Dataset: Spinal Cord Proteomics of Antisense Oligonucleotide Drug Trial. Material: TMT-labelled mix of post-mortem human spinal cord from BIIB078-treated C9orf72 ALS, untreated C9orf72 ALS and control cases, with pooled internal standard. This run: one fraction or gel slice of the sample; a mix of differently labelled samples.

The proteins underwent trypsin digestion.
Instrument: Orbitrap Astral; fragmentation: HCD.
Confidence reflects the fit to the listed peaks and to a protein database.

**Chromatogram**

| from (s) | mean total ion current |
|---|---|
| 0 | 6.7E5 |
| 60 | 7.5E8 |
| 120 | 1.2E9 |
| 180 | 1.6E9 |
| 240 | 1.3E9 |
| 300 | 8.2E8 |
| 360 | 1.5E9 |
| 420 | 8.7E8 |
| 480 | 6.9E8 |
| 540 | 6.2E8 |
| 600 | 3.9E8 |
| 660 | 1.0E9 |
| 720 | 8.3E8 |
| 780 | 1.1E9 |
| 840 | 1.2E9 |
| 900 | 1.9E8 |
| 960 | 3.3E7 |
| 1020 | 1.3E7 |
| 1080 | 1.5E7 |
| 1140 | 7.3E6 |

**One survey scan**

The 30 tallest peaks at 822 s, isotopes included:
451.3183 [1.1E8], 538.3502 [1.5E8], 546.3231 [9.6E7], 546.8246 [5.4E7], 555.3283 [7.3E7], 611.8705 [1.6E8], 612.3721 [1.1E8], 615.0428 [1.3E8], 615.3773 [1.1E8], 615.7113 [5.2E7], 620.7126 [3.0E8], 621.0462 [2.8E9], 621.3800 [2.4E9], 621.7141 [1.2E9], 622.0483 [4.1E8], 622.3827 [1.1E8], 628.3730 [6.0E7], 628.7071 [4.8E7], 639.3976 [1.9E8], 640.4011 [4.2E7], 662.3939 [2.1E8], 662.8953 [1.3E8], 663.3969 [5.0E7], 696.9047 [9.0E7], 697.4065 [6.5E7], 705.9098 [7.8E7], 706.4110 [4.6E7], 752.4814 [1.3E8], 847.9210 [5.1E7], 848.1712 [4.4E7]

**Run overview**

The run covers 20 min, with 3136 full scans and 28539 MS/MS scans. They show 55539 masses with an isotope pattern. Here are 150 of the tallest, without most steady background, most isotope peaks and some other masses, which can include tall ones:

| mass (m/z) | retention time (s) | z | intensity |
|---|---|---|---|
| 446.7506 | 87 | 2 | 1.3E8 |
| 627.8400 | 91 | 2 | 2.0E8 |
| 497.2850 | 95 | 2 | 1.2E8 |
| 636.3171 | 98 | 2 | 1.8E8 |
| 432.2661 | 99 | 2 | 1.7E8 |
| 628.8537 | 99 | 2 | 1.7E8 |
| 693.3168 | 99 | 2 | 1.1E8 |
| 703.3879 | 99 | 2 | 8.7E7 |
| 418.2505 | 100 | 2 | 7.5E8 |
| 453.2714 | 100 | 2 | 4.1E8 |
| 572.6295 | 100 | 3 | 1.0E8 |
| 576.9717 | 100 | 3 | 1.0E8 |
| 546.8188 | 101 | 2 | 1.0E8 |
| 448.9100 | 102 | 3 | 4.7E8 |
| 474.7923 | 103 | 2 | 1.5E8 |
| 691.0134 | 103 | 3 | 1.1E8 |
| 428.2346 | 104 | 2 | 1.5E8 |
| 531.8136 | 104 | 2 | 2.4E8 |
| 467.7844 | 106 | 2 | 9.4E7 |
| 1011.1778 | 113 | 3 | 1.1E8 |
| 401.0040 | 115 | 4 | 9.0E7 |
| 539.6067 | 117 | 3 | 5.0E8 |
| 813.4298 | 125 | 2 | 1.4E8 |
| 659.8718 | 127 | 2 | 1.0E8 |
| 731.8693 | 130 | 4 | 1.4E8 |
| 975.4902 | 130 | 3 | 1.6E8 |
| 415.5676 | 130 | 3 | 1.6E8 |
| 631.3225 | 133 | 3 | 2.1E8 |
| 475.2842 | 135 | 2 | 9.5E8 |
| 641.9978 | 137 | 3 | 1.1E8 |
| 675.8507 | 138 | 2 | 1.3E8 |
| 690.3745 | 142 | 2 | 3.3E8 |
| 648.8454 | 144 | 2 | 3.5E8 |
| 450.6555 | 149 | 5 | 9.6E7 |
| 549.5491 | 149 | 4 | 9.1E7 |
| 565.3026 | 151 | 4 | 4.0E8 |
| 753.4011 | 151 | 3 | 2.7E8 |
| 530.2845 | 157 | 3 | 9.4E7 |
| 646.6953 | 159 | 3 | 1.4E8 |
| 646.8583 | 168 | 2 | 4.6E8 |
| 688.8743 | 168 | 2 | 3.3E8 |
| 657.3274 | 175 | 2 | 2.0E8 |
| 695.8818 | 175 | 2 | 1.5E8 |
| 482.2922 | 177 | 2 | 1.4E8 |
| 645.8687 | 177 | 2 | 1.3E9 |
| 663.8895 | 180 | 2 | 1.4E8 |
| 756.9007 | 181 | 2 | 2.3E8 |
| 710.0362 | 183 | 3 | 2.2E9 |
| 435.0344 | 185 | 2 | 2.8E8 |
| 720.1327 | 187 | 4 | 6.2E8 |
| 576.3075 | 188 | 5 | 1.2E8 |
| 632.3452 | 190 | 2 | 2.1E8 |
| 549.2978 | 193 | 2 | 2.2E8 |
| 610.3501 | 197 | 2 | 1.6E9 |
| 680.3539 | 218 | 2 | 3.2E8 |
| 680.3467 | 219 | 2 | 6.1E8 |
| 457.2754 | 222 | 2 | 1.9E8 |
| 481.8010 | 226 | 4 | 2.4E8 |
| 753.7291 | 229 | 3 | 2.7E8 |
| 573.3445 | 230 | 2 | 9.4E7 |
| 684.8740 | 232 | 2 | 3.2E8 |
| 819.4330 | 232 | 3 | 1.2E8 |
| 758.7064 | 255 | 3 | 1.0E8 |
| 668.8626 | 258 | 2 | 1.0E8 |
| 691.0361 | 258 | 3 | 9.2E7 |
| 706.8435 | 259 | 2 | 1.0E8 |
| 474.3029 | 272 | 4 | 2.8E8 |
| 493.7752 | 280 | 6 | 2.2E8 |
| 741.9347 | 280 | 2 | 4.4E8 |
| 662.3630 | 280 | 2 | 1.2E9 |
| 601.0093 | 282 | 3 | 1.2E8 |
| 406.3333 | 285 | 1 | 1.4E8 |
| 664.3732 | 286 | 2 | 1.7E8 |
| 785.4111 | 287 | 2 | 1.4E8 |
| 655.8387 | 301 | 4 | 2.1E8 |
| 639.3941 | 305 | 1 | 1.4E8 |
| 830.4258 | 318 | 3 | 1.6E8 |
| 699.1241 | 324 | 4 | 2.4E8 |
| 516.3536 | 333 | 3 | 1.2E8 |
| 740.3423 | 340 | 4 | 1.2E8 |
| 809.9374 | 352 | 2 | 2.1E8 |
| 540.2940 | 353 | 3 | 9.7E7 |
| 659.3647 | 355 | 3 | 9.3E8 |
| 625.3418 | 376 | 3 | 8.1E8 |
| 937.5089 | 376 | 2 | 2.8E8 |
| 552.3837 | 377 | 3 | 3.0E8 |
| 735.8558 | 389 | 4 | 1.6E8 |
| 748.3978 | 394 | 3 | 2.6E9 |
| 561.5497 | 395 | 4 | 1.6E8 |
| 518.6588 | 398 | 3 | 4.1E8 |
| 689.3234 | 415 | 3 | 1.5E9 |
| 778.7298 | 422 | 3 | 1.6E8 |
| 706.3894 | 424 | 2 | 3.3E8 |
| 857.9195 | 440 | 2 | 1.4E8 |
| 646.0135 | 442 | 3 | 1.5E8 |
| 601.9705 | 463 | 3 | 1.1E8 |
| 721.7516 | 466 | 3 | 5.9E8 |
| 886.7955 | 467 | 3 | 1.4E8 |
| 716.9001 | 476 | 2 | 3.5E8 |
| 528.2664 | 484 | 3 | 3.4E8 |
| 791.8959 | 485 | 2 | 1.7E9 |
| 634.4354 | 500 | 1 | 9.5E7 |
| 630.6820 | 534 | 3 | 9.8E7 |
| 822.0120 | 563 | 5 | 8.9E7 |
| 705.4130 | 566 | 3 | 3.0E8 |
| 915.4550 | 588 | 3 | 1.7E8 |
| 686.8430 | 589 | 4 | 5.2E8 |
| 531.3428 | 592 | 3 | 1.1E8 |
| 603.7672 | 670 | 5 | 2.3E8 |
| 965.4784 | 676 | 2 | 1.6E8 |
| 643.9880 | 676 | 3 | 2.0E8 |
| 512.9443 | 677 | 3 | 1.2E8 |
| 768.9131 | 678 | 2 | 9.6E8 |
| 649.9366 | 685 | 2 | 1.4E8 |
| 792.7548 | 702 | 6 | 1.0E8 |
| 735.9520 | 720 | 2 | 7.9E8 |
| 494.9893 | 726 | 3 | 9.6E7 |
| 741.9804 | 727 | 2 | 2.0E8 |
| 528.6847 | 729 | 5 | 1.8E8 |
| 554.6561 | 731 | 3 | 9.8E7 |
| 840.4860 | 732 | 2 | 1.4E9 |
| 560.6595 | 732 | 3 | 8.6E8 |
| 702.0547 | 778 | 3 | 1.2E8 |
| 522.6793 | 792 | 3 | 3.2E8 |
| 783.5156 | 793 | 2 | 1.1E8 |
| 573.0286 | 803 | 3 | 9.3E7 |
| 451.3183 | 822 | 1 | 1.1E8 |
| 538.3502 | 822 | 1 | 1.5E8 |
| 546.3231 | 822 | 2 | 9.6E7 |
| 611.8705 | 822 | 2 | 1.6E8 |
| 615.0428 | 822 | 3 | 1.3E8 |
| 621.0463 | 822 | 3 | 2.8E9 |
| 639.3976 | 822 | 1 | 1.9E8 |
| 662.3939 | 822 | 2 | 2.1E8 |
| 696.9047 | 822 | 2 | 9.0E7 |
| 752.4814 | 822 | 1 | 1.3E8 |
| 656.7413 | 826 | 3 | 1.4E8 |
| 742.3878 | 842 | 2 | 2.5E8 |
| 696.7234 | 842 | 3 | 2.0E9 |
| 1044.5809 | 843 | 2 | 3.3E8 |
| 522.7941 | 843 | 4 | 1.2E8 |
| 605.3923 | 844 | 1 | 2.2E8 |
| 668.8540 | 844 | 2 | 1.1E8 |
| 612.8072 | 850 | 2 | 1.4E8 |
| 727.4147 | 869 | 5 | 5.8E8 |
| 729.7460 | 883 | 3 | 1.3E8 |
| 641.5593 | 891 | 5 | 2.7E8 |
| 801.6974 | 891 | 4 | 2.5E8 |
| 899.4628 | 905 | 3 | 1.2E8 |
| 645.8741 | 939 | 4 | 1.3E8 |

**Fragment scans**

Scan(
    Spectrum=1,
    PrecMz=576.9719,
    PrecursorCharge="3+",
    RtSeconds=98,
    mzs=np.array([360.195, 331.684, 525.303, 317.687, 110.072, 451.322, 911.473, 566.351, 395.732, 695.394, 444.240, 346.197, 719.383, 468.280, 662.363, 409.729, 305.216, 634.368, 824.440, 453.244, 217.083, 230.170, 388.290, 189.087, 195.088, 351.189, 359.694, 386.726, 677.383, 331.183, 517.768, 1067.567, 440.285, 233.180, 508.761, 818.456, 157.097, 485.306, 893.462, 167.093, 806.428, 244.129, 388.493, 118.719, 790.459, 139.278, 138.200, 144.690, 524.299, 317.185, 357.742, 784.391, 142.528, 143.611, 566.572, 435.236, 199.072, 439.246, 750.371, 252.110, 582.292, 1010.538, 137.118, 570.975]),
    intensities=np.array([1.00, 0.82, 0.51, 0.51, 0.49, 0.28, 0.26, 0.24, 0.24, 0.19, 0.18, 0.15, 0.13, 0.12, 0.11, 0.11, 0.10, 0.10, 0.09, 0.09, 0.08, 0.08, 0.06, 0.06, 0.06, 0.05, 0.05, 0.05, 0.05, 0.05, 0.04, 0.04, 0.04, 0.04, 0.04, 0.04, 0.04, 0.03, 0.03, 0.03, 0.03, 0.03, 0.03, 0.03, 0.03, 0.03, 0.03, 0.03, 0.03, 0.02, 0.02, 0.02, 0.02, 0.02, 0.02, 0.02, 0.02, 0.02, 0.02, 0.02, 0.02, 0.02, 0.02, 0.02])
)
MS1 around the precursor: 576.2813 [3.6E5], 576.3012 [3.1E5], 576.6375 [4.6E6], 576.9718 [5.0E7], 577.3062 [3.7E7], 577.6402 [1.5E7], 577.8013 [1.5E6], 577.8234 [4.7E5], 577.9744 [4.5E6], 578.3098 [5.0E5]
Interpreted peaks:
| m/z | ion |
|---|---|
| 360.195 | b(4)++ |
| 331.684 | b(3)++ |
| 525.303 | b(2) |
| 110.072 | imm(H) |
| 451.322 | y(1) |
| 911.473 | y(5) |
| 566.351 | y(2) |
| 695.394 | y(3) |
| 444.240 | b(6)-H2O++ |
| 719.383 | b(4) |
| 468.280 | b(1) |
| 662.363 | b(3) |
| 409.729 | b(5)++ |
| 305.216 | whole tag |
| 634.368 | a(3) |
| 824.440 | y(4) |
| 453.244 | b(6)++ |
| 217.083 | SE internal |
| 189.087 | SE-CO internal |
| 195.088 | GH internal |
| 351.189 | b(4)-H2O++ |
| 677.383 | y(3)-H2O |
| 517.768 | b(7)++ |
| 1067.567 | y(7) |
| 440.285 | a(1) |
| 508.761 | b(7)-H2O++ |
| 818.456 | b(5) |
| 157.097 | GV internal |
| 893.462 | y(5)-H2O |
| 167.093 | GH-CO internal |
| 806.428 | y(4)-H2O |
| 244.129 | GVS internal |
| 790.459 | a(5) |
| 199.072 | SE-H2O internal |
| 252.110 | GHG internal |
| 582.292 | b(8)++ |
| 1010.538 | y(6) |
| 570.975 | prec-H2O+++ |
Likeliest peptide: [TMTpro]-YGHGVSEEDK[TMTpro] (0.99)

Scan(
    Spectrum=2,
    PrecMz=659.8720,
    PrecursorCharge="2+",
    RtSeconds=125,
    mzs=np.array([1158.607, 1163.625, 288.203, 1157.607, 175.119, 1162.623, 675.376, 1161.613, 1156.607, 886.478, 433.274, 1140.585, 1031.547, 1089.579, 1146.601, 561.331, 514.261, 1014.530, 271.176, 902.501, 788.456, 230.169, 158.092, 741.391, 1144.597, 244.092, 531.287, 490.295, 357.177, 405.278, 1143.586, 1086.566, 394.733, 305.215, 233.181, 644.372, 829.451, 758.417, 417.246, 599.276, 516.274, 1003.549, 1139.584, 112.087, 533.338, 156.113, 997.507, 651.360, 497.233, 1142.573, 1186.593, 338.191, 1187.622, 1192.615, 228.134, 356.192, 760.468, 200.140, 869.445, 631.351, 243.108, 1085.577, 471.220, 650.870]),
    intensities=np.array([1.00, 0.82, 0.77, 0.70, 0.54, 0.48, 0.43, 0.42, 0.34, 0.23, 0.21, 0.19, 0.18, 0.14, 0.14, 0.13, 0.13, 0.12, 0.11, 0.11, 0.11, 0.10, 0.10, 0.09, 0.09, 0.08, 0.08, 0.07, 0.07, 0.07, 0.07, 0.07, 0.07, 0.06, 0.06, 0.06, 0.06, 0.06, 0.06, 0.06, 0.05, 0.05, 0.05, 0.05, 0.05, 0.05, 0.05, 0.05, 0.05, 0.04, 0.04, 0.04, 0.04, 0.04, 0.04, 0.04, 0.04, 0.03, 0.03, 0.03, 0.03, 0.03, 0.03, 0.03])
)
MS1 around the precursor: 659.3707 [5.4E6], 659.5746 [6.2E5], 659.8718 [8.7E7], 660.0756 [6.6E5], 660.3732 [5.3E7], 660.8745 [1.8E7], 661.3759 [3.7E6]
Interpreted peaks:
| m/z | ion |
|---|---|
| 288.203 | y(2) |
| 175.119 | y(1) |
| 675.376 | b(4) |
| 886.478 | y(8) |
| 433.274 | b(1) |
| 1031.547 | b(7) |
| 561.331 | b(3) |
| 514.261 | y(4)-NH3 |
| 1014.530 | b(7)-NH3 |
| 271.176 | y(2)-NH3 |
| 902.501 | b(6) |
| 788.456 | b(5) |
| 158.092 | y(1)-NH3 |
| 741.391 | y(6)-NH3 |
| 244.092 | NE internal |
| 531.287 | y(4) |
| 490.295 | b(2) |
| 357.177 | INE internal |
| 405.278 | a(1) |
| 305.215 | whole tag |
| 644.372 | y(5) |
| 829.451 | y(7) |
| 758.417 | y(6) |
| 417.246 | y(3) |
| 1003.549 | a(7) |
| 112.087 | imm(R-NH3) |
| 533.338 | a(3) |
| 651.360 | prec-NH3++ |
| 228.134 | NI internal |
| 356.192 | GANI internal |
| 760.468 | a(5) |
| 200.140 | NI-CO internal |
| 869.445 | y(8)-NH3 |
| 243.108 | GAN internal |
| 471.220 | NINE internal |
| 650.870 | prec-H2O++ |
Likeliest peptide: [TMTpro]-QGANINEIR (0.99)

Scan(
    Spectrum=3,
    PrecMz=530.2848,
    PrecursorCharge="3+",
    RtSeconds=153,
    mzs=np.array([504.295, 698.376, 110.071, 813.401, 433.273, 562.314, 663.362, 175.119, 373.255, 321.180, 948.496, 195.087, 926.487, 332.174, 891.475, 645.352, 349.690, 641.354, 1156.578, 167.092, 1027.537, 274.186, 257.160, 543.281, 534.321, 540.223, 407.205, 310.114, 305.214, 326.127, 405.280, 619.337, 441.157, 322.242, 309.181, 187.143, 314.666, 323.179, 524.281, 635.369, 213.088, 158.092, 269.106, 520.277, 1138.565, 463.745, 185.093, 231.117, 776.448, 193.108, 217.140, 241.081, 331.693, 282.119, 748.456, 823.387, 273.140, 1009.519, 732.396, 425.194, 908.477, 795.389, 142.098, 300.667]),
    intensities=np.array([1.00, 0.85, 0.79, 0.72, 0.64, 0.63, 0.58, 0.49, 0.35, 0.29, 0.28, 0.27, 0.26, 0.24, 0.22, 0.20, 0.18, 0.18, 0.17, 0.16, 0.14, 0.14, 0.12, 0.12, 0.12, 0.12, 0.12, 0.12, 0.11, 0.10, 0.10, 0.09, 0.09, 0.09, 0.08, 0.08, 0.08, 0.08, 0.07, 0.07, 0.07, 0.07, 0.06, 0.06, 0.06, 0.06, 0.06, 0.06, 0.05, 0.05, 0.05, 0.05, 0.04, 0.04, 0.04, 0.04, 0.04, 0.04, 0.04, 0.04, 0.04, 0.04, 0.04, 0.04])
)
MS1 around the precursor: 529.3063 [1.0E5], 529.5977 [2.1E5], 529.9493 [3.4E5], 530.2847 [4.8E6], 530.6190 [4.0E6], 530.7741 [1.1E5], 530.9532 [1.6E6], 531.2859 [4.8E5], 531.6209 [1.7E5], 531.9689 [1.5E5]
Interpreted peaks:
| m/z | ion |
|---|---|
| 504.295 | y(4) |
| 698.376 | y(6) |
| 110.071 | imm(H) |
| 813.401 | y(7) |
| 433.273 | b(1) |
| 562.314 | b(2) |
| 663.362 | b(3) |
| 175.119 | y(1) |
| 373.255 | y(3) |
| 321.180 | y(5)++ |
| 948.496 | b(6) |
| 195.087 | GH internal |
| 926.487 | y(8) |
| 891.475 | b(5) |
| 645.352 | b(3)-H2O |
| 349.690 | y(6)++ |
| 641.354 | y(5) |
| 1156.578 | y(10) |
| 167.092 | GH-CO internal |
| 1027.537 | y(9) |
| 274.186 | y(2) |
| 257.160 | y(2)-NH3 |
| 543.281 | b(7)++ |
| 534.321 | a(2) |
| 407.205 | y(7)++ |
| 310.114 | DGH internal |
| 305.214 | whole tag |
| 326.127 | GHM internal |
| 405.280 | a(1) |
| 441.157 | DGHM internal |
| 524.281 | prec-H2O+++ |
| 635.369 | a(3) |
| 158.092 | y(1)-NH3 |
| 269.106 | HM internal |
| 1138.565 | y(10)-H2O |
| 463.745 | y(8)++ |
| 231.117 | MV internal |
| 776.448 | b(4) |
| 748.456 | a(4) |
| 1009.519 | y(9)-H2O |
| 425.194 | GHMV internal |
| 908.477 | y(8)-H2O |
| 795.389 | y(7)-H2O |
Likeliest peptide: [TMTpro]-QETLDGHMVVR (0.99)

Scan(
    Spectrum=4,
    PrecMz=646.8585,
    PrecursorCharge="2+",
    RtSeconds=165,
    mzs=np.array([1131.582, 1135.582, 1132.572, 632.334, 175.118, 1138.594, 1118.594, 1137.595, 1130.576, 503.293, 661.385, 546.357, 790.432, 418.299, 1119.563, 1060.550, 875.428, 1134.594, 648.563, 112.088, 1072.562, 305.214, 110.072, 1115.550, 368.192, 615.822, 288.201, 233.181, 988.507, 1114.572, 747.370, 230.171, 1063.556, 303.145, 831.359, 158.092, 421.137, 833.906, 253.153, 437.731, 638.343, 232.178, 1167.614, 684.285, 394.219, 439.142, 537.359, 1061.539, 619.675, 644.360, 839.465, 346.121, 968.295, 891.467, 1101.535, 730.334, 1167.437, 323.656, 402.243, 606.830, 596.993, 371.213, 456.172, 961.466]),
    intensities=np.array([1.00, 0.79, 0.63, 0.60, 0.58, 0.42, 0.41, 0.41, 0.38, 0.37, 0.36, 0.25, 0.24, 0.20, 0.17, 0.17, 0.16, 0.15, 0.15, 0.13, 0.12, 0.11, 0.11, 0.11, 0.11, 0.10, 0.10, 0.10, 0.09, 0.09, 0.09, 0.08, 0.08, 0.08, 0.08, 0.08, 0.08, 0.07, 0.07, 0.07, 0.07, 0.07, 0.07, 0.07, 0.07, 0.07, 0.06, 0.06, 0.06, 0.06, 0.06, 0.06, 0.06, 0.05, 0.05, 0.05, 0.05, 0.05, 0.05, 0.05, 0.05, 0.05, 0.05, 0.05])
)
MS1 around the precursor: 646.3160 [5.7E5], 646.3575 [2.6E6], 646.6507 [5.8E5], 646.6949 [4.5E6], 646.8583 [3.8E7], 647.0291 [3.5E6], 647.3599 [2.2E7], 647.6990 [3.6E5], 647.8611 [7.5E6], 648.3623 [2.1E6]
Interpreted peaks:
| m/z | ion |
|---|---|
| 632.334 | y(5) |
| 175.118 | y(1) |
| 1118.594 | b(7) |
| 503.293 | y(4) |
| 661.385 | b(3) |
| 546.357 | b(2) |
| 790.432 | b(4) |
| 418.299 | b(1) |
| 875.428 | y(7) |
| 112.088 | imm(R-NH3) |
| 305.214 | whole tag |
| 288.201 | y(2) |
| 988.507 | b(6)-NH3 |
| 747.370 | y(6) |
| 158.092 | y(1)-NH3 |
| 638.343 | prec-NH3++ |
| 644.360 | b(3)-NH3 |
| 346.121 | DET internal |
| 891.467 | b(5) |
| 730.334 | y(6)-NH3 |
| 402.243 | y(3) |
Likeliest peptide: [TMTpro]-LQDETNLR (0.99)

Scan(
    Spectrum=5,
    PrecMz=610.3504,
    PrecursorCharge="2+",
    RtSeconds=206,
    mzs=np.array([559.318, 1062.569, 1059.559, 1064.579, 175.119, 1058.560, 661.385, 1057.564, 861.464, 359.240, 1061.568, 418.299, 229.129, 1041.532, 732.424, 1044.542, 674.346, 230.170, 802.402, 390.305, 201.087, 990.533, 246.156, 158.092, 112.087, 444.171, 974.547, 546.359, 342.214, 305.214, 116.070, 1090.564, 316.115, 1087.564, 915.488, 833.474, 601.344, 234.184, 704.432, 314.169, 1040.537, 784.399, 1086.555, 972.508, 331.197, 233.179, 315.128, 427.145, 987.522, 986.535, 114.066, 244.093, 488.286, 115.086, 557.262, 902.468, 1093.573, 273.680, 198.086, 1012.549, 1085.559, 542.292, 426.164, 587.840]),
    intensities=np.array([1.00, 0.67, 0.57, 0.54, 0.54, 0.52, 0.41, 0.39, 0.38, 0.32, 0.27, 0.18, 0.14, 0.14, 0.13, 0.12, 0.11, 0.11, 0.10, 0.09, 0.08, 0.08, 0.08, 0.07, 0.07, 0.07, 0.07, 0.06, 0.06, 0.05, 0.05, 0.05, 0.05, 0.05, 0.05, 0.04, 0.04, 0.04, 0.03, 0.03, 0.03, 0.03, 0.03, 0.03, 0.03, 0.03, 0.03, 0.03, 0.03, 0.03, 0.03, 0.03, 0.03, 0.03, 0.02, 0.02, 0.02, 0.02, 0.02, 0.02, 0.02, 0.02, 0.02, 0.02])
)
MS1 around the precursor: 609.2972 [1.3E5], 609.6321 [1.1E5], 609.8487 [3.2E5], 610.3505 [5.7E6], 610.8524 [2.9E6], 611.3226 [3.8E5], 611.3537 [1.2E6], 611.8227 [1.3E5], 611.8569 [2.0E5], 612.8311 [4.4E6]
Interpreted peaks:
| m/z | ion |
|---|---|
| 559.318 | y(5) |
| 175.119 | y(1) |
| 661.385 | b(3) |
| 861.464 | b(5) |
| 359.240 | y(3) |
| 418.299 | b(1) |
| 229.129 | y(2)-NH3 |
| 732.424 | b(4) |
| 674.346 | y(6) |
| 802.402 | y(7) |
| 390.305 | a(1) |
| 201.087 | AE internal |
| 246.156 | y(2) |
| 158.092 | y(1)-NH3 |
| 112.087 | imm(R-NH3) |
| 444.171 | QDAE internal |
| 974.547 | b(6) |
| 546.359 | b(2) |
| 342.214 | y(3)-NH3 |
| 305.214 | whole tag |
| 316.115 | DAE internal |
| 833.474 | a(5) |
| 601.344 | prec-H2O++ |
| 314.169 | AEI internal |
| 784.399 | y(7)-H2O |
| 315.128 | QDA internal |
| 244.093 | QD internal |
| 488.286 | y(4) |
| 542.292 | y(5)-NH3 |
Likeliest peptide: [TMTpro]-LQDAEIAR (0.99)

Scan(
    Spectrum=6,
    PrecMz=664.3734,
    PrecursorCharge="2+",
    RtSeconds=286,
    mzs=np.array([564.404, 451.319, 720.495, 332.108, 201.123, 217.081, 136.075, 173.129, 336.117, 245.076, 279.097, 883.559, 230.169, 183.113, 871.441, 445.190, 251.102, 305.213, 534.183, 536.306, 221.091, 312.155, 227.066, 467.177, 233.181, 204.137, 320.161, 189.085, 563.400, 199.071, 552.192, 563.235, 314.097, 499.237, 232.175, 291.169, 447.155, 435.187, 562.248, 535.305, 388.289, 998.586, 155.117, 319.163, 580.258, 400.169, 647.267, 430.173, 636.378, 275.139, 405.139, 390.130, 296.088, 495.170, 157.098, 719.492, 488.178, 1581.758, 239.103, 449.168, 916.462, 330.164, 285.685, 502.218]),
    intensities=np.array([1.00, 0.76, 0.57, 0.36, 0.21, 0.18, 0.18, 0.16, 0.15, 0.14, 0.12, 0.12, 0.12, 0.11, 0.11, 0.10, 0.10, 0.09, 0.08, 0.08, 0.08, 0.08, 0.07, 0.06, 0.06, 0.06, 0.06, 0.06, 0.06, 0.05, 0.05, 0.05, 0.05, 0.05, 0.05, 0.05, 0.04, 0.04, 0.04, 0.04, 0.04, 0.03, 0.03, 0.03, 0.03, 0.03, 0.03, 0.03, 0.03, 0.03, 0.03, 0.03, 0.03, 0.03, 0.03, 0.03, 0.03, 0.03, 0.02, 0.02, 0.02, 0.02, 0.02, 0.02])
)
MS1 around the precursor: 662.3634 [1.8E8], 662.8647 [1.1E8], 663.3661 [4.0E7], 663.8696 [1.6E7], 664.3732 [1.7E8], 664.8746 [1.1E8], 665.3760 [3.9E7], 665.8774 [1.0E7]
Interpreted peaks:
| m/z | ion |
|---|---|
| 564.404 | y(2) |
| 451.319 | y(1) |
| 720.495 | y(4) |
| 332.108 | SED internal |
| 201.123 | b(2) |
| 217.081 | SE internal |
| 136.075 | imm(Y) |
| 173.129 | a(2) |
| 336.117 | DYG internal |
| 245.076 | ED internal |
| 279.097 | DY internal |
| 883.559 | y(5) |
| 183.113 | b(2)-H2O |
| 445.190 | b(4) |
| 251.102 | DY-CO internal |
| 305.213 | whole tag |
| 221.091 | YG internal |
| 312.155 | b(3)-H2O |
| 227.066 | ED-H2O internal |
| 320.161 | YGV internal |
| 189.085 | SE-CO internal |
| 199.071 | SE-H2O internal |
| 314.097 | SED-H2O internal |
| 435.187 | DYGV internal |
| 998.586 | y(6) |
| 647.267 | b(6)-H2O |
| 495.170 | SEDY internal |
| 157.098 | GV internal |
| 330.164 | b(3) |
Likeliest peptide: LSEDYGVLK[TMTpro] (0.99)

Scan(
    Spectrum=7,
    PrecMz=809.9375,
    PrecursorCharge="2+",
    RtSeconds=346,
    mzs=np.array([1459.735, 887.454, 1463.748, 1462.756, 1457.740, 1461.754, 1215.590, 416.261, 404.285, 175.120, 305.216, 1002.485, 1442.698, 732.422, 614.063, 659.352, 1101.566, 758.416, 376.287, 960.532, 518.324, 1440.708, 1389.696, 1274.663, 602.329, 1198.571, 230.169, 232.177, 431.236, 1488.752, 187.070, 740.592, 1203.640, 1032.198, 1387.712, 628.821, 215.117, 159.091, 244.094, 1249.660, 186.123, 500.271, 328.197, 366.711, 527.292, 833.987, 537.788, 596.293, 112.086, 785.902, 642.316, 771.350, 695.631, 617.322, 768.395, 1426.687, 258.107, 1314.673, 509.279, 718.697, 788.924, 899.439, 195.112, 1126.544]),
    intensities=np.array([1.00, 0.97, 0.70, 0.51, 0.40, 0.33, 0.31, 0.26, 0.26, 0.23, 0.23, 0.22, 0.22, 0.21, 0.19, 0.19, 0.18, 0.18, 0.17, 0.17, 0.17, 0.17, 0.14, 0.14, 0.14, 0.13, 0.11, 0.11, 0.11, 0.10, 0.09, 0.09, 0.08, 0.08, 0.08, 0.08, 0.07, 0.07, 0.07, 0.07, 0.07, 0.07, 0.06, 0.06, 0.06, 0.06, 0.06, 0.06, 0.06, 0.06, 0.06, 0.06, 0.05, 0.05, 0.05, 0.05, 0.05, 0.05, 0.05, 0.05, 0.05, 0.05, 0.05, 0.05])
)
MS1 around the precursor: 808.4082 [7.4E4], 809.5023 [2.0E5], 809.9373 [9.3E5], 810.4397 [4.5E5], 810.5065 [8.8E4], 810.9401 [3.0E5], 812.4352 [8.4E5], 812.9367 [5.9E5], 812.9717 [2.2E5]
Interpreted peaks:
| m/z | ion |
|---|---|
| 887.454 | y(9) |
| 1215.590 | y(12) |
| 416.261 | y(4) |
| 404.285 | b(1) |
| 175.120 | y(1) |
| 305.216 | whole tag |
| 1002.485 | y(10) |
| 732.422 | b(4) |
| 659.352 | y(7) |
| 1101.566 | y(11) |
| 758.416 | y(8) |
| 376.287 | a(1) |
| 960.532 | b(6) |
| 518.324 | b(2) |
| 1274.663 | b(10) |
| 602.329 | y(6) |
| 1198.571 | y(12)-NH3 |
| 187.070 | GE internal |
| 1203.640 | b(9) |
| 1387.712 | b(11) |
| 215.117 | y(2)-NH3 |
| 244.094 | GGE internal |
| 328.197 | y(3)-NH3 |
| 527.292 | y(5)-H2O |
| 112.086 | imm(R-NH3) |
| 642.316 | y(7)-NH3 |
| 258.107 | GEA internal |
Likeliest peptide: [TMTpro]-VNVDEVGGEALGR (0.99)

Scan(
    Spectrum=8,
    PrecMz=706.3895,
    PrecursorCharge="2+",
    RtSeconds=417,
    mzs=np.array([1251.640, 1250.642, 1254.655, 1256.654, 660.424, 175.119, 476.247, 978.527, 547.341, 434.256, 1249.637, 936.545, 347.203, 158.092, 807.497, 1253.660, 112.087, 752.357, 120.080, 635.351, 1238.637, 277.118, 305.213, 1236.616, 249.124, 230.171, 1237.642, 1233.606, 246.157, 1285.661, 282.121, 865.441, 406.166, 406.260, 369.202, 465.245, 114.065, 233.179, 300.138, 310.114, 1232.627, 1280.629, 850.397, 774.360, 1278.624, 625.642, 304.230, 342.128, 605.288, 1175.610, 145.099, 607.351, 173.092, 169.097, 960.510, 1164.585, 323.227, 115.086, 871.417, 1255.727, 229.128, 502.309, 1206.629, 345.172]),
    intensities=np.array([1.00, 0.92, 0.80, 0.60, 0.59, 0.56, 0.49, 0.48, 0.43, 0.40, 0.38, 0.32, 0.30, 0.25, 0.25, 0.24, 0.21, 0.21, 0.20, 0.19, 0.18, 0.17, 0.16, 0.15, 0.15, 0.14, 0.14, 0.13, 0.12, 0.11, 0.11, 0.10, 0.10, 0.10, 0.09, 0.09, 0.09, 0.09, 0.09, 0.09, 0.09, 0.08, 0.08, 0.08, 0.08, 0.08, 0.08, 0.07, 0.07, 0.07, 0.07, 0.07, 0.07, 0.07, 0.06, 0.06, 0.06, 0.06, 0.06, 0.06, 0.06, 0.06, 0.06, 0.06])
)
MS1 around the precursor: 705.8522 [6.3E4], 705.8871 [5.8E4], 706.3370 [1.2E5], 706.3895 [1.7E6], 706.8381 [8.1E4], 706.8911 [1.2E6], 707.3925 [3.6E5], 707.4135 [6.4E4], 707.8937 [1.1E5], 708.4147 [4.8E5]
Interpreted peaks:
| m/z | ion |
|---|---|
| 660.424 | b(3) |
| 175.119 | y(1) |
| 476.247 | y(4) |
| 978.527 | y(8) |
| 547.341 | b(2) |
| 434.256 | b(1) |
| 347.203 | y(3) |
| 158.092 | y(1)-NH3 |
| 807.497 | b(4) |
| 112.087 | imm(R-NH3) |
| 752.357 | y(6) |
| 120.080 | imm(F) |
| 305.213 | whole tag |
| 246.157 | y(2) |
| 865.441 | y(7) |
| 406.260 | a(1) |
| 605.288 | y(5) |
| 960.510 | y(8)-H2O |
| 229.128 | y(2)-NH3 |
Likeliest peptide: [TMTpro]-ELIFEETAR (0.99)

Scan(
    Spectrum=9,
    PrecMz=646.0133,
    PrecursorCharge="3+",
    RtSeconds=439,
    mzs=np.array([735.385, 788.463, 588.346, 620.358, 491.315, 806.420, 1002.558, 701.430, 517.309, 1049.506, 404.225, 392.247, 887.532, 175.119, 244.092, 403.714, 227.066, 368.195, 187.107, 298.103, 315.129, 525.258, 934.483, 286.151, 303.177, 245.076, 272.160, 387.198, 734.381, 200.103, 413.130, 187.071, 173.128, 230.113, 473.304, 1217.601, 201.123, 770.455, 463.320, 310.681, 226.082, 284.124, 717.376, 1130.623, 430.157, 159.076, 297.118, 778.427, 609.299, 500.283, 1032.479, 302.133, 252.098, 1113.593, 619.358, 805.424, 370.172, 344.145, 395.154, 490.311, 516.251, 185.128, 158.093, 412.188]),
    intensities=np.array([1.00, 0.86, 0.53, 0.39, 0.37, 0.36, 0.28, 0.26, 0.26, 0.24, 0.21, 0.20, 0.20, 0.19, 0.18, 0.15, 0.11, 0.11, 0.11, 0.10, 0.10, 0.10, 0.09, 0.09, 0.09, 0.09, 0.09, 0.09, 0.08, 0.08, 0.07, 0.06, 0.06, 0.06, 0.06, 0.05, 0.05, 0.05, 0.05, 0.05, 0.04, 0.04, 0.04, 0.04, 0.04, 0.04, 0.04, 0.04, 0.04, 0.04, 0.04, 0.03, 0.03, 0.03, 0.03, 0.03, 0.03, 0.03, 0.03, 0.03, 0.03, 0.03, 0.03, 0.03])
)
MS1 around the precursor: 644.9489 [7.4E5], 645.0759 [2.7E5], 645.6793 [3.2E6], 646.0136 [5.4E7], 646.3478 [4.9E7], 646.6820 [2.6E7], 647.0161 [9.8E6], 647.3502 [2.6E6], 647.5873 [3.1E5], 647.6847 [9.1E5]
Interpreted peaks:
| m/z | ion |
|---|---|
| 735.385 | b(4) |
| 788.463 | y(7) |
| 588.346 | y(5) |
| 620.358 | b(3) |
| 491.315 | b(2) |
| 806.420 | b(5) |
| 1002.558 | y(9) |
| 701.430 | y(6) |
| 517.309 | y(4) |
| 1049.506 | b(7) |
| 404.225 | y(3) |
| 392.247 | b(1) |
| 887.532 | y(8) |
| 175.119 | y(1) |
| 244.092 | QD internal |
| 227.066 | ED-H2O internal |
| 187.107 | VS internal |
| 315.129 | DAQ internal |
| 934.483 | b(6) |
| 286.151 | y(2)-NH3 |
| 303.177 | y(2) |
| 245.076 | ED internal |
| 272.160 | SLA internal |
| 387.198 | y(3)-NH3 |
| 200.103 | AQ internal |
| 187.071 | DA internal |
| 173.128 | SL-CO internal |
| 230.113 | TQ internal |
| 473.304 | b(2)-H2O |
| 1217.601 | b(9)-H2O |
| 201.123 | SL internal |
| 770.455 | y(7)-H2O |
| 463.320 | a(2) |
| 284.124 | DVS-H2O internal |
| 717.376 | b(4)-H2O |
| 1130.623 | y(10) |
| 430.157 | DAQD internal |
| 159.076 | DA-CO internal |
| 778.427 | a(5) |
| 500.283 | y(4)-NH3 |
| 1032.479 | b(7)-NH3 |
| 302.133 | DVS internal |
| 1113.593 | y(10)-NH3 |
| 344.145 | VED internal |
| 185.128 | LA internal |
| 158.093 | y(1)-NH3 |
Likeliest peptide: [TMTpro]-SVEDAQDVSLALTQR (0.99)

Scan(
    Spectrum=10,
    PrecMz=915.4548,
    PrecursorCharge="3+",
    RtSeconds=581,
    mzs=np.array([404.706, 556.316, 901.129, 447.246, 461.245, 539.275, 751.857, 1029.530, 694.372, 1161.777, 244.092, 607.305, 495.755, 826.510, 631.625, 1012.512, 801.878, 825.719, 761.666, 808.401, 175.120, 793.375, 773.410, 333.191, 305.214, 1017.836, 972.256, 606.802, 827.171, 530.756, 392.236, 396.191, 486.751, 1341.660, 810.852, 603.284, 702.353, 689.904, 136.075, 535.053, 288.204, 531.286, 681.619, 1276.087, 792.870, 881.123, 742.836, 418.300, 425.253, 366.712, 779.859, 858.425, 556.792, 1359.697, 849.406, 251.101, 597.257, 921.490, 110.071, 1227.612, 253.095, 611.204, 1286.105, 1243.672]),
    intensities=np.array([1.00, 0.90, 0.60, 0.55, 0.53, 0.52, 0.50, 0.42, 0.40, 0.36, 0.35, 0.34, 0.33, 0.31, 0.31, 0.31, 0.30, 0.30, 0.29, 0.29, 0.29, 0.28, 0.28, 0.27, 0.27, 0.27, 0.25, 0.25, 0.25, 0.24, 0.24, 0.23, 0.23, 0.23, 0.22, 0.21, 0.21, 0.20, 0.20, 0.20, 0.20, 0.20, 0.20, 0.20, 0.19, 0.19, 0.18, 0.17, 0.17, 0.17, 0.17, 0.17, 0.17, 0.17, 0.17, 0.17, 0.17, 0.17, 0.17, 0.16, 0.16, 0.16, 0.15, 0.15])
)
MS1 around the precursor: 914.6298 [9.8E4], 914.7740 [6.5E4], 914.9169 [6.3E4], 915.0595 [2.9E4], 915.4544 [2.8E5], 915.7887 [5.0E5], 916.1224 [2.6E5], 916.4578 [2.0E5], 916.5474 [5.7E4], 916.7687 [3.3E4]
Interpreted peaks:
| m/z | ion |
|---|---|
| 404.706 | b(4)++ |
| 556.316 | b(2) |
| 461.245 | b(5)++ |
| 539.275 | b(7)-H2O++ |
| 1029.530 | y(8) |
| 244.092 | QD internal |
| 495.755 | b(6)-H2O++ |
| 1012.512 | y(8)-NH3 |
| 801.878 | b(11)++ |
| 808.401 | b(4) |
| 175.120 | y(1) |
| 793.375 | b(11)-NH3++ |
| 773.410 | y(6) |
| 305.214 | whole tag |
| 396.191 | b(4)-NH3++ |
| 1341.660 | y(11)-NH3 |
| 136.075 | imm(Y) |
| 288.204 | y(2) |
| 531.286 | y(4) |
| 792.870 | b(11)-H2O++ |
| 742.836 | b(10)-NH3++ |
| 858.425 | b(12)++ |
| 849.406 | b(12)-H2O++ |
| 251.101 | SY internal |
| 921.490 | b(5) |
| 110.071 | imm(H) |
| 253.095 | HD internal |
| 1243.672 | y(10) |
Likeliest peptide: [TMTpro]-HNHDLSSYQDTIQQLENELR (0.99)

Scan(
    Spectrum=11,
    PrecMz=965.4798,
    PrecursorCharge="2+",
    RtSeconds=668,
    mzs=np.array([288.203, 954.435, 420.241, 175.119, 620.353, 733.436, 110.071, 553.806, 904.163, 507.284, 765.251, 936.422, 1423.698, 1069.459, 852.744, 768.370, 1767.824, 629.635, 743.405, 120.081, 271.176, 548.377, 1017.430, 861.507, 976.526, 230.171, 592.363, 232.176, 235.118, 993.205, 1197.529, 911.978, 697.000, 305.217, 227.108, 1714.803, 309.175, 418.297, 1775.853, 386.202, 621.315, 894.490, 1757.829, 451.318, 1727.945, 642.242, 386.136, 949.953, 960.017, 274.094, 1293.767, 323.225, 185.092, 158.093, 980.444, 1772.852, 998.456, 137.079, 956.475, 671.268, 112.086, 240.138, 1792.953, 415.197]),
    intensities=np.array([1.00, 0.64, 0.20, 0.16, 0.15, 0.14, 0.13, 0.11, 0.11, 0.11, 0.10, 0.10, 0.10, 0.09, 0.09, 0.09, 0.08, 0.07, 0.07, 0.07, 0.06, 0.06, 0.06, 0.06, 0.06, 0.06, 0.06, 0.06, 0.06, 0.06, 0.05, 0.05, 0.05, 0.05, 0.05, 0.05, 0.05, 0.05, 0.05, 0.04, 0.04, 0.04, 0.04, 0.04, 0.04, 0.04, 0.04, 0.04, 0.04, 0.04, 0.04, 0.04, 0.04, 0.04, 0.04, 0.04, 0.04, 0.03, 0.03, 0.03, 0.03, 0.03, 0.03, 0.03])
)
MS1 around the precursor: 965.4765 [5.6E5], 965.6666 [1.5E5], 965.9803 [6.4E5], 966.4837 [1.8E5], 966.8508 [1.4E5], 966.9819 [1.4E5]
Interpreted peaks:
| m/z | ion |
|---|---|
| 288.203 | y(2) |
| 954.435 | y(8) |
| 420.241 | b(1) |
| 175.119 | y(1) |
| 620.353 | b(3) |
| 733.436 | b(4) |
| 936.422 | y(8)-H2O |
| 1423.698 | y(12) |
| 1069.459 | y(9) |
| 768.370 | y(6) |
| 120.081 | imm(F) |
| 271.176 | y(2)-NH3 |
| 861.507 | b(5) |
| 976.526 | b(6) |
| 592.363 | a(3) |
| 1197.529 | y(10) |
| 386.202 | y(3)-NH3 |
| 158.093 | y(1)-NH3 |
| 956.475 | prec-H2O++ |
| 112.086 | imm(R-NH3) |
Likeliest peptide: [TMTpro]-DSLLQDGEFSMDLR (0.99)

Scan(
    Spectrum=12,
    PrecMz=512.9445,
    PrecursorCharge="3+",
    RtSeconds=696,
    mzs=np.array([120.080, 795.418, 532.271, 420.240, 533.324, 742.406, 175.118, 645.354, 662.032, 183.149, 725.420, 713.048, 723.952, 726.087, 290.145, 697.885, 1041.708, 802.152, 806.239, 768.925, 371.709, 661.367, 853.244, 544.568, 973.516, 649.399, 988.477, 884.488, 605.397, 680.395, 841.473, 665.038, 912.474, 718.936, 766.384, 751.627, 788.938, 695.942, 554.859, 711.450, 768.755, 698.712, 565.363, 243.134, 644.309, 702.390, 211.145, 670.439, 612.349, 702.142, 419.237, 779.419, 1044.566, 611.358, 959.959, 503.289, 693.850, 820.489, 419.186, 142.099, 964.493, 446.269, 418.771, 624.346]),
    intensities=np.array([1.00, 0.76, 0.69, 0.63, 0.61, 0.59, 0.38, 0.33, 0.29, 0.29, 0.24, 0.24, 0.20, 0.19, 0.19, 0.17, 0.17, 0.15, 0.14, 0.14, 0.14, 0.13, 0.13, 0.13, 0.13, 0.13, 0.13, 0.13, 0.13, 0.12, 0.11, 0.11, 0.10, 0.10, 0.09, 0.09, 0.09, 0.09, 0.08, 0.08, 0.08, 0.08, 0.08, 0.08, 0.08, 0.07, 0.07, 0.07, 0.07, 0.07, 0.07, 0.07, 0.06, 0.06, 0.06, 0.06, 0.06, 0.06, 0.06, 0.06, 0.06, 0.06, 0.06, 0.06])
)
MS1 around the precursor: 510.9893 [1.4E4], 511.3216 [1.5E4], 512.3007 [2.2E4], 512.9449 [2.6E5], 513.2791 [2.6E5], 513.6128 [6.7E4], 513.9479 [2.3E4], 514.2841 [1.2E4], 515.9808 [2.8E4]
Interpreted peaks:
| m/z | ion |
|---|---|
| 120.080 | imm(F) |
| 795.418 | b(4) |
| 532.271 | y(4) |
| 420.240 | b(1) |
| 533.324 | b(2) |
| 742.406 | y(6) |
| 175.118 | y(1) |
| 645.354 | y(5) |
| 183.149 | PI-CO internal |
| 290.145 | y(2) |
| 371.709 | y(6)++ |
| 680.395 | b(3) |
| 243.134 | IE internal |
| 211.145 | PI internal |
| 419.186 | y(3) |
Likeliest peptide: [TMTpro]-DLFDPIIEDR (0.99)

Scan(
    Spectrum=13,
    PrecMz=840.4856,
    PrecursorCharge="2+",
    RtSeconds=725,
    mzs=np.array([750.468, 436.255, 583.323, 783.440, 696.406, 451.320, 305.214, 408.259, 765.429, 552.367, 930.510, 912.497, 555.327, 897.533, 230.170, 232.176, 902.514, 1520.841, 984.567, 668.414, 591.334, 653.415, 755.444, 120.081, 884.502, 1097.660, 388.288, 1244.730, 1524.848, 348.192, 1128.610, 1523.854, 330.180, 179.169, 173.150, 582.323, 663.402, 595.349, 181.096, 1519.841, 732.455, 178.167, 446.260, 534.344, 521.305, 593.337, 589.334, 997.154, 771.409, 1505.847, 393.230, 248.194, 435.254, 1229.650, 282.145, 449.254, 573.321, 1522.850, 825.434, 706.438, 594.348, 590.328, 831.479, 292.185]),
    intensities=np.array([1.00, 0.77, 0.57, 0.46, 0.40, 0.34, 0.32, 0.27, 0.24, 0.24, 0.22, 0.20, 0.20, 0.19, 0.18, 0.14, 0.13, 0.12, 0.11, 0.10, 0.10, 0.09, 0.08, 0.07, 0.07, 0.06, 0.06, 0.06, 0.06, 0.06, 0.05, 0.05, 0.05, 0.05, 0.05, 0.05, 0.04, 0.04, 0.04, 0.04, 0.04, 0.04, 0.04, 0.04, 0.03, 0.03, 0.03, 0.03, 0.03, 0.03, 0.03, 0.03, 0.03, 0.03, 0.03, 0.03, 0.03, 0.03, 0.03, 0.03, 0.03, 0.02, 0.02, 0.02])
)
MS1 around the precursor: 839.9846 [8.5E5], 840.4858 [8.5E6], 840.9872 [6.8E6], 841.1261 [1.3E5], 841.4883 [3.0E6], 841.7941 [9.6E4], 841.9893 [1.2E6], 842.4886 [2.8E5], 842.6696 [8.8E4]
Interpreted peaks:
| m/z | ion |
|---|---|
| 750.468 | y(4) |
| 436.255 | b(1) |
| 583.323 | b(2) |
| 783.440 | b(4) |
| 696.406 | b(3) |
| 451.320 | y(1) |
| 305.214 | whole tag |
| 408.259 | a(1) |
| 765.429 | b(4)-H2O |
| 552.367 | y(2) |
| 930.510 | b(5) |
| 912.497 | b(5)-H2O |
| 555.327 | a(2) |
| 897.533 | y(5) |
| 902.514 | a(5) |
| 984.567 | y(6) |
| 668.414 | a(3) |
| 653.415 | y(3) |
| 755.444 | a(4) |
| 120.081 | imm(F) |
| 1097.660 | y(7) |
| 1244.730 | y(8) |
| 348.192 | FLS internal |
| 1128.610 | b(7) |
| 330.180 | FLS-H2O internal |
| 732.455 | y(4)-H2O |
| 1229.650 | b(8) |
| 831.479 | prec-H2O++ |
Likeliest peptide: [TMTpro]-MFLSFPTTK[TMTpro] (0.99)

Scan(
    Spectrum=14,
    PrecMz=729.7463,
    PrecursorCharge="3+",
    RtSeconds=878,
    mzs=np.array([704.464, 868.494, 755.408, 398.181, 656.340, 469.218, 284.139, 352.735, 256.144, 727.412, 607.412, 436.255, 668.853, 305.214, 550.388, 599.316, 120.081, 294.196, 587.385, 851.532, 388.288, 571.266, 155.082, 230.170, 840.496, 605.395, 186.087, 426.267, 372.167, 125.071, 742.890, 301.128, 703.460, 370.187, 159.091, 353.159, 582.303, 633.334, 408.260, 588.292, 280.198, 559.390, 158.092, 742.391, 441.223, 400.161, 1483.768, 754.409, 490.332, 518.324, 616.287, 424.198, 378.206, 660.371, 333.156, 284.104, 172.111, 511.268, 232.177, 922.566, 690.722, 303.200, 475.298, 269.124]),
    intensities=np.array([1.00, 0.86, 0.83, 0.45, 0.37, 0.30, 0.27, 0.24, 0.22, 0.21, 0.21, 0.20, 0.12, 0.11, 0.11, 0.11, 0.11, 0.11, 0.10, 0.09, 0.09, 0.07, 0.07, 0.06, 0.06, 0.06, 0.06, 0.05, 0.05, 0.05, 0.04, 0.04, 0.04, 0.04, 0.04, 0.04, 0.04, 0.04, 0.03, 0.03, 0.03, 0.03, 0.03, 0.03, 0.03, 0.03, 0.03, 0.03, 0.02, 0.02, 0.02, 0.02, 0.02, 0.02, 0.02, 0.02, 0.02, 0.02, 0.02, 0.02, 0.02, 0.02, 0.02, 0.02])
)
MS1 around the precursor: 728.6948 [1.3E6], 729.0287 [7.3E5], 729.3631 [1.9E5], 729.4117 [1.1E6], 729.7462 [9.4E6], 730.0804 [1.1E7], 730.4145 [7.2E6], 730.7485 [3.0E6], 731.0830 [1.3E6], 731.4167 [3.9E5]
Interpreted peaks:
| m/z | ion |
|---|---|
| 704.464 | y(4) |
| 868.494 | b(5) |
| 755.408 | b(4) |
| 398.181 | PWN internal |
| 656.340 | b(3) |
| 469.218 | PWNA internal |
| 284.139 | PW internal |
| 352.735 | y(4)++ |
| 256.144 | PW-CO internal |
| 727.412 | a(4) |
| 607.412 | y(3) |
| 436.255 | b(1) |
| 305.214 | whole tag |
| 550.388 | y(2) |
| 599.316 | b(2) |
| 120.081 | imm(F) |
| 587.385 | PGK[TMTpro] internal |
| 851.532 | y(5) |
| 155.082 | PG internal |
| 840.496 | a(5) |
| 186.087 | NA internal |
| 426.267 | y(5)++ |
| 372.167 | WNA internal |
| 301.128 | WN internal |
| 159.091 | imm(W) |
| 408.260 | a(1) |
| 158.092 | NA-CO internal |
| 1483.768 | b(10) |
| 490.332 | GK[TMTpro] internal |
| 616.287 | PWNAF internal |
| 660.371 | y(9)++ |
| 333.156 | NAF internal |
| 511.268 | LPWN internal |
| 922.566 | y(6) |
Likeliest peptide: [TMTpro]-MYGVLPWNAFPGK[TMTpro]V (0.99)

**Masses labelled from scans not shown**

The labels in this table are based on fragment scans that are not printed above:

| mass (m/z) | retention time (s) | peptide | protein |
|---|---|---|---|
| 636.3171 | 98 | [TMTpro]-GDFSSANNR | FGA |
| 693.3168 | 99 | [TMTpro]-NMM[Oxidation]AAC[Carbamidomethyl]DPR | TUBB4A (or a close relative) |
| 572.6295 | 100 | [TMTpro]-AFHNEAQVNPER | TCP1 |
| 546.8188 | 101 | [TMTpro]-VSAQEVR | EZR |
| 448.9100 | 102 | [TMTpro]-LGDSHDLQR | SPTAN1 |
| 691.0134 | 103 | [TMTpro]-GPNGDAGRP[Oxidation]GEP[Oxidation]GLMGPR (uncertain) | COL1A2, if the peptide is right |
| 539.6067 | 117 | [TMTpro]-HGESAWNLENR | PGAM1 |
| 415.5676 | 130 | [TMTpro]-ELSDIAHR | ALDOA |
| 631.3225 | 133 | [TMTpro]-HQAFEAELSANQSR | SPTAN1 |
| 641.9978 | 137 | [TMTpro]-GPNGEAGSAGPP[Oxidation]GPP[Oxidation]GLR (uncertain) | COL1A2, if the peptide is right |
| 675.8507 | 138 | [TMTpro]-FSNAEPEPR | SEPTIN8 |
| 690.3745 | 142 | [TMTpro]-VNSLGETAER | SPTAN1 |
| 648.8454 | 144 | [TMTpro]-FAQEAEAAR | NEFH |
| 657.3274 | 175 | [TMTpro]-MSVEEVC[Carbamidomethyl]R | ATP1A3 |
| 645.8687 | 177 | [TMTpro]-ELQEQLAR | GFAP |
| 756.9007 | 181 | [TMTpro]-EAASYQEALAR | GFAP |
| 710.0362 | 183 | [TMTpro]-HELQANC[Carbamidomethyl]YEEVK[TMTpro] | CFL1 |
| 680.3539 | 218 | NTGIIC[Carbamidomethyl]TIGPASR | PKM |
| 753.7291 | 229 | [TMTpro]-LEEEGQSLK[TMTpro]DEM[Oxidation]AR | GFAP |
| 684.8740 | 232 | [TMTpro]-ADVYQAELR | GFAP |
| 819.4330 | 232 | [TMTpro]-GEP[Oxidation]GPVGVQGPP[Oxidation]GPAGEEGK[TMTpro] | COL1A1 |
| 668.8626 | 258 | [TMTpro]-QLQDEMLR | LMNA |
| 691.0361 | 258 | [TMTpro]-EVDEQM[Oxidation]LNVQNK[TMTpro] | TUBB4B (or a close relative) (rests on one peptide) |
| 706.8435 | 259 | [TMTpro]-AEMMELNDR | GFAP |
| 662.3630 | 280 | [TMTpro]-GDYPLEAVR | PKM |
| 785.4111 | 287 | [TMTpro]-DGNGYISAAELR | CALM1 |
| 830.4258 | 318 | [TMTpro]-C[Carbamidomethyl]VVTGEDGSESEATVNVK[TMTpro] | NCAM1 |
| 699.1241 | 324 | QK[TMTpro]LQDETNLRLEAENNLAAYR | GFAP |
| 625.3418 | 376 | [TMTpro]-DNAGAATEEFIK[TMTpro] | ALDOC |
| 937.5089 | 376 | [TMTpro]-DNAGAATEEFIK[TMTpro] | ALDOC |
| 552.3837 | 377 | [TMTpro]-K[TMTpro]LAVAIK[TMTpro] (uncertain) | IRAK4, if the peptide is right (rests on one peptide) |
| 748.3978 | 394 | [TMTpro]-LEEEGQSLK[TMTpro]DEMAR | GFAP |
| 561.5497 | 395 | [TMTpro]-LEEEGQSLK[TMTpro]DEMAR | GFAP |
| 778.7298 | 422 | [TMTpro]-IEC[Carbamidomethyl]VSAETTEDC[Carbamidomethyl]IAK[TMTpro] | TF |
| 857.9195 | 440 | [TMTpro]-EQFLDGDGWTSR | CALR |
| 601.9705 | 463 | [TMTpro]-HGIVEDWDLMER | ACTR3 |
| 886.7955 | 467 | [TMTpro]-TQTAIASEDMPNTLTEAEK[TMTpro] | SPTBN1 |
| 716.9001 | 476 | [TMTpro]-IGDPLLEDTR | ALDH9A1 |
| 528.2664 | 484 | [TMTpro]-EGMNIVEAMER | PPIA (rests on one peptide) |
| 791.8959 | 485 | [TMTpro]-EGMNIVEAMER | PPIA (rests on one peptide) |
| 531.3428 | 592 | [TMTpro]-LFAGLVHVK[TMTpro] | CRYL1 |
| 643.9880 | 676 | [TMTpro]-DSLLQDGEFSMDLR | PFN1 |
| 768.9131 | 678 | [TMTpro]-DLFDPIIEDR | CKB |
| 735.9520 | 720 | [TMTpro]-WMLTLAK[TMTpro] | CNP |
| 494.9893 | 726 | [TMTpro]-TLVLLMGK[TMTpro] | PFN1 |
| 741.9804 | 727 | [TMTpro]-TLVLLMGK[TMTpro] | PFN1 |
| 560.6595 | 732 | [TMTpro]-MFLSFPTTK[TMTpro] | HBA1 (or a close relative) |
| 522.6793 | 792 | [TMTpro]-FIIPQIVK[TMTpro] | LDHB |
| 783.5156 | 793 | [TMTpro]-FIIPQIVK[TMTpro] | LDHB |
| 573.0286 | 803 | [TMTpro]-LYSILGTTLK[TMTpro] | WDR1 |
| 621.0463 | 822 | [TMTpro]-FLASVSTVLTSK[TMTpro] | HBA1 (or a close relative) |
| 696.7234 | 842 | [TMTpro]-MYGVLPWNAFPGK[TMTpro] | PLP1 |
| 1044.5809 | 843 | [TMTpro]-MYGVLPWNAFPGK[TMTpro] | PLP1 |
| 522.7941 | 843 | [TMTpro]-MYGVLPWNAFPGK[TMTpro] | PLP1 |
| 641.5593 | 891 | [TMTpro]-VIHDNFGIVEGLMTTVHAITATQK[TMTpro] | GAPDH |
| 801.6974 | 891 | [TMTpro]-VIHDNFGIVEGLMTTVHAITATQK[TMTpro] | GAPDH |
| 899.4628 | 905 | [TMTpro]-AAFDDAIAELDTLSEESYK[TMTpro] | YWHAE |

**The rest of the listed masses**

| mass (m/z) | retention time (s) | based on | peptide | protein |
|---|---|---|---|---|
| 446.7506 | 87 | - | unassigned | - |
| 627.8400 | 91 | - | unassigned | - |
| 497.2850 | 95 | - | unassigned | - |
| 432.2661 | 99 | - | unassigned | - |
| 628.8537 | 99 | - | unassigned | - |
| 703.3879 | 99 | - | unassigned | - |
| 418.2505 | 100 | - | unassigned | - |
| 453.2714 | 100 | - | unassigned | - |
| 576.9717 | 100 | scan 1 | [TMTpro]-YGHGVSEEDK[TMTpro] | CNTN1 |
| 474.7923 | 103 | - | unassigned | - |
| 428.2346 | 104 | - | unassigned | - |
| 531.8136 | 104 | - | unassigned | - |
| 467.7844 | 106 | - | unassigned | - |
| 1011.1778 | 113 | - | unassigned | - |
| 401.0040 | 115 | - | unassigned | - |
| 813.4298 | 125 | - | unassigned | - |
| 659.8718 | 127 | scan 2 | [TMTpro]-QGANINEIR | PCBP1 |
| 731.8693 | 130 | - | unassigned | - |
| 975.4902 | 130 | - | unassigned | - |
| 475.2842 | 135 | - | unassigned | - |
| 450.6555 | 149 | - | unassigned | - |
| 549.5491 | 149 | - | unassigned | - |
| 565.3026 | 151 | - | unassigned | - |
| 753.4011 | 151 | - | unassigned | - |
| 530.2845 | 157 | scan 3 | [TMTpro]-QETLDGHMVVR | NCAM1 |
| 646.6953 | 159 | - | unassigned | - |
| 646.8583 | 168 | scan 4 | [TMTpro]-LQDETNLR | GFAP |
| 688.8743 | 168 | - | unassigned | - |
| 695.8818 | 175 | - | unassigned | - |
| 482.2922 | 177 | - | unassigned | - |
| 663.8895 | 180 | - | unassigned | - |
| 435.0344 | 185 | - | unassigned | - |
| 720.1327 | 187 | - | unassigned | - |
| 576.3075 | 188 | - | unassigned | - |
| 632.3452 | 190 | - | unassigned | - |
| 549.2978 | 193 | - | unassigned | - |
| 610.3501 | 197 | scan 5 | [TMTpro]-LQDAEIAR | S100A6 |
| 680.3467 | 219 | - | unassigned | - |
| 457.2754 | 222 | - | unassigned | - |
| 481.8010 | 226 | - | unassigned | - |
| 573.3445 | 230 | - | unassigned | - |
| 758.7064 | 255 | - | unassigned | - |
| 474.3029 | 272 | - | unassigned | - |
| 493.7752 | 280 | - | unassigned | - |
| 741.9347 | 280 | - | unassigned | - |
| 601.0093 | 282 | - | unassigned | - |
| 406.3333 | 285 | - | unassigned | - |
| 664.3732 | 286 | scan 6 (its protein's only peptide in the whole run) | LSEDYGVLK[TMTpro] | PRDX2 (rests on one peptide) |
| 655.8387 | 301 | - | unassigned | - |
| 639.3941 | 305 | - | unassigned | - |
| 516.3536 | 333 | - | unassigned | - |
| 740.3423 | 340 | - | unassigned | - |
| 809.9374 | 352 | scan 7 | [TMTpro]-VNVDEVGGEALGR | HBB (or a close relative) |
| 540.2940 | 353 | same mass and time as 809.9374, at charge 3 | [TMTpro]-VNVDEVGGEALGR | HBB (or a close relative) |
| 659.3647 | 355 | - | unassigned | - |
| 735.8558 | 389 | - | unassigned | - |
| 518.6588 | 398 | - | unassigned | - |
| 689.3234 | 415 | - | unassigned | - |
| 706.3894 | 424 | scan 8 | [TMTpro]-ELIFEETAR | MAPK1 |
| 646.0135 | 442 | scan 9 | [TMTpro]-SVEDAQDVSLALTQR | COL6A3 |
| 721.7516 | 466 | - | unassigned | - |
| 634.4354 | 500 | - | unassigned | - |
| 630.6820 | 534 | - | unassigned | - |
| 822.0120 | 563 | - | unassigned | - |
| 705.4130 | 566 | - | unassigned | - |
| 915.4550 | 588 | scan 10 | [TMTpro]-HNHDLSSYQDTIQQLENELR | NEFM |
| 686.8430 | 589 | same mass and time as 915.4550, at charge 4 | [TMTpro]-HNHDLSSYQDTIQQLENELR | NEFM |
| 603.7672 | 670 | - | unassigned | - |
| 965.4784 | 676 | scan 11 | [TMTpro]-DSLLQDGEFSMDLR | PFN1 |
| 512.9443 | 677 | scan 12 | [TMTpro]-DLFDPIIEDR | CKB |
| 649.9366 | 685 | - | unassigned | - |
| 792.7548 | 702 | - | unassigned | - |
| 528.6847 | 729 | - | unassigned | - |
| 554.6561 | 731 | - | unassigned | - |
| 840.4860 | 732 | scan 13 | [TMTpro]-MFLSFPTTK[TMTpro] | HBA1 (or a close relative) |
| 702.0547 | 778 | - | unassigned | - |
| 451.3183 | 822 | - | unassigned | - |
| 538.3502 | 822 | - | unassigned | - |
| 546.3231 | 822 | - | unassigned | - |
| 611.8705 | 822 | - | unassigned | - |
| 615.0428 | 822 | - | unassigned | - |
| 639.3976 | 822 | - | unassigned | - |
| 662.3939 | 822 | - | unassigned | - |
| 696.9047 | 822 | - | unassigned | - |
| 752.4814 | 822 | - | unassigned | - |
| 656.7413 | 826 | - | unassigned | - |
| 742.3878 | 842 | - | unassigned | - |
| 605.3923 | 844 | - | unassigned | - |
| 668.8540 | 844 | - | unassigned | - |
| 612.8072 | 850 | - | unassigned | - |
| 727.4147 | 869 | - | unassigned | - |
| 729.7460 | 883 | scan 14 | [TMTpro]-MYGVLPWNAFPGK[TMTpro]V | PLP1 |
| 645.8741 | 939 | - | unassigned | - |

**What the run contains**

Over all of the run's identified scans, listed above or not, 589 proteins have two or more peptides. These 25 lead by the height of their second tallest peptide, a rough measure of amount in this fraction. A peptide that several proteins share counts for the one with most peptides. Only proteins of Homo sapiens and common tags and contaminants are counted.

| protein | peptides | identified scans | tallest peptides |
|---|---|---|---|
| Hemoglobin subunit alpha (HBA1, P69905) | 12 | 52 | 2.8E9 1.4E9 1.2E8 |
| Glial fibrillary acidic protein (GFAP, P14136) | 55 | 96 | 2.6E9 1.3E9 4.6E8 |
| Neurofilament heavy polypeptide (NEFH, P12036) | 14 | 23 | 1.4E9 3.5E8 4.9E7 |
| Spectrin alpha chain, non-erythrocytic 1 (SPTAN1, Q13813) | 25 | 39 | 4.7E8 3.3E8 2.1E8 |
| Pyruvate kinase PKM (PKM, P14618) | 14 | 20 | 1.2E9 3.2E8 4.8E7 |
| Profilin-1 (PFN1, P07737) | 2 | 9 | 2.0E8 2.0E8 |
| Fructose-bisphosphate aldolase A (ALDOA, P04075) | 5 | 10 | 5.7E8 1.6E8 4.4E6 |
| Myelin proteolipid protein (PLP1, P60201) | 10 | 49 | 2.0E9 1.3E8 1.8E7 |
| Collagen alpha-2(I) chain (COL1A2, P08123) | 8 | 19 | 1.1E8 1.1E8 4.7E7 |
| Neural cell adhesion molecule 1 (NCAM1, P13591) | 4 | 13 | 1.6E8 9.4E7 5.5E7 |
| Collagen alpha-1(I) chain (COL1A1, P02452) | 12 | 18 | 1.2E8 7.9E7 4.4E7 |
| Tubulin beta-4A chain (TUBB4A, P04350) | 14 | 25 | 1.1E8 7.6E7 5.1E7 |
| Spectrin beta chain, non-erythrocytic 1 (SPTBN1, Q01082) | 13 | 23 | 1.4E8 6.1E7 2.4E7 |
| 14-3-3 protein gamma (YWHAG, P61981) | 9 | 15 | 7.9E7 6.1E7 1.4E7 |
| Hemoglobin subunit beta (HBB, P68871) | 15 | 22 | 2.1E8 5.9E7 2.5E7 |
| 2',3'-cyclic-nucleotide 3'-phosphodiesterase (CNP, P09543) | 8 | 16 | 7.9E8 5.3E7 4.1E7 |
| Myelin basic protein (MBP, P02686) | 8 | 15 | 5.1E7 4.9E7 3.0E7 |
| Prelamin-A/C (LMNA, P02545) | 5 | 6 | 1.0E8 4.6E7 2.1E6 |
| Fibrinogen alpha chain (FGA, P02671) | 5 | 10 | 1.8E8 4.5E7 1.8E7 |
| Neuronal-specific septin-3 (SEPTIN3, Q9UH03) | 2 | 5 | 6.8E7 4.0E7 |
| L-lactate dehydrogenase B chain (LDHB, P07195) | 4 | 11 | 3.2E8 3.8E7 1.2E6 |
| Calmodulin-1 (CALM1, P0DP23) | 2 | 6 | 1.4E8 3.5E7 |
| Collagen alpha-3(VI) chain (COL6A3, P12111) | 8 | 12 | 1.5E8 3.3E7 7.4E6 |
| Vimentin (VIM, P08670) | 21 | 38 | 3.4E7 3.2E7 2.0E7 |
| Basement membrane-specific heparan sulfate proteoglycan core protein (HSPG2, P98160) | 10 | 16 | 3.9E7 3.2E7 1.6E7 |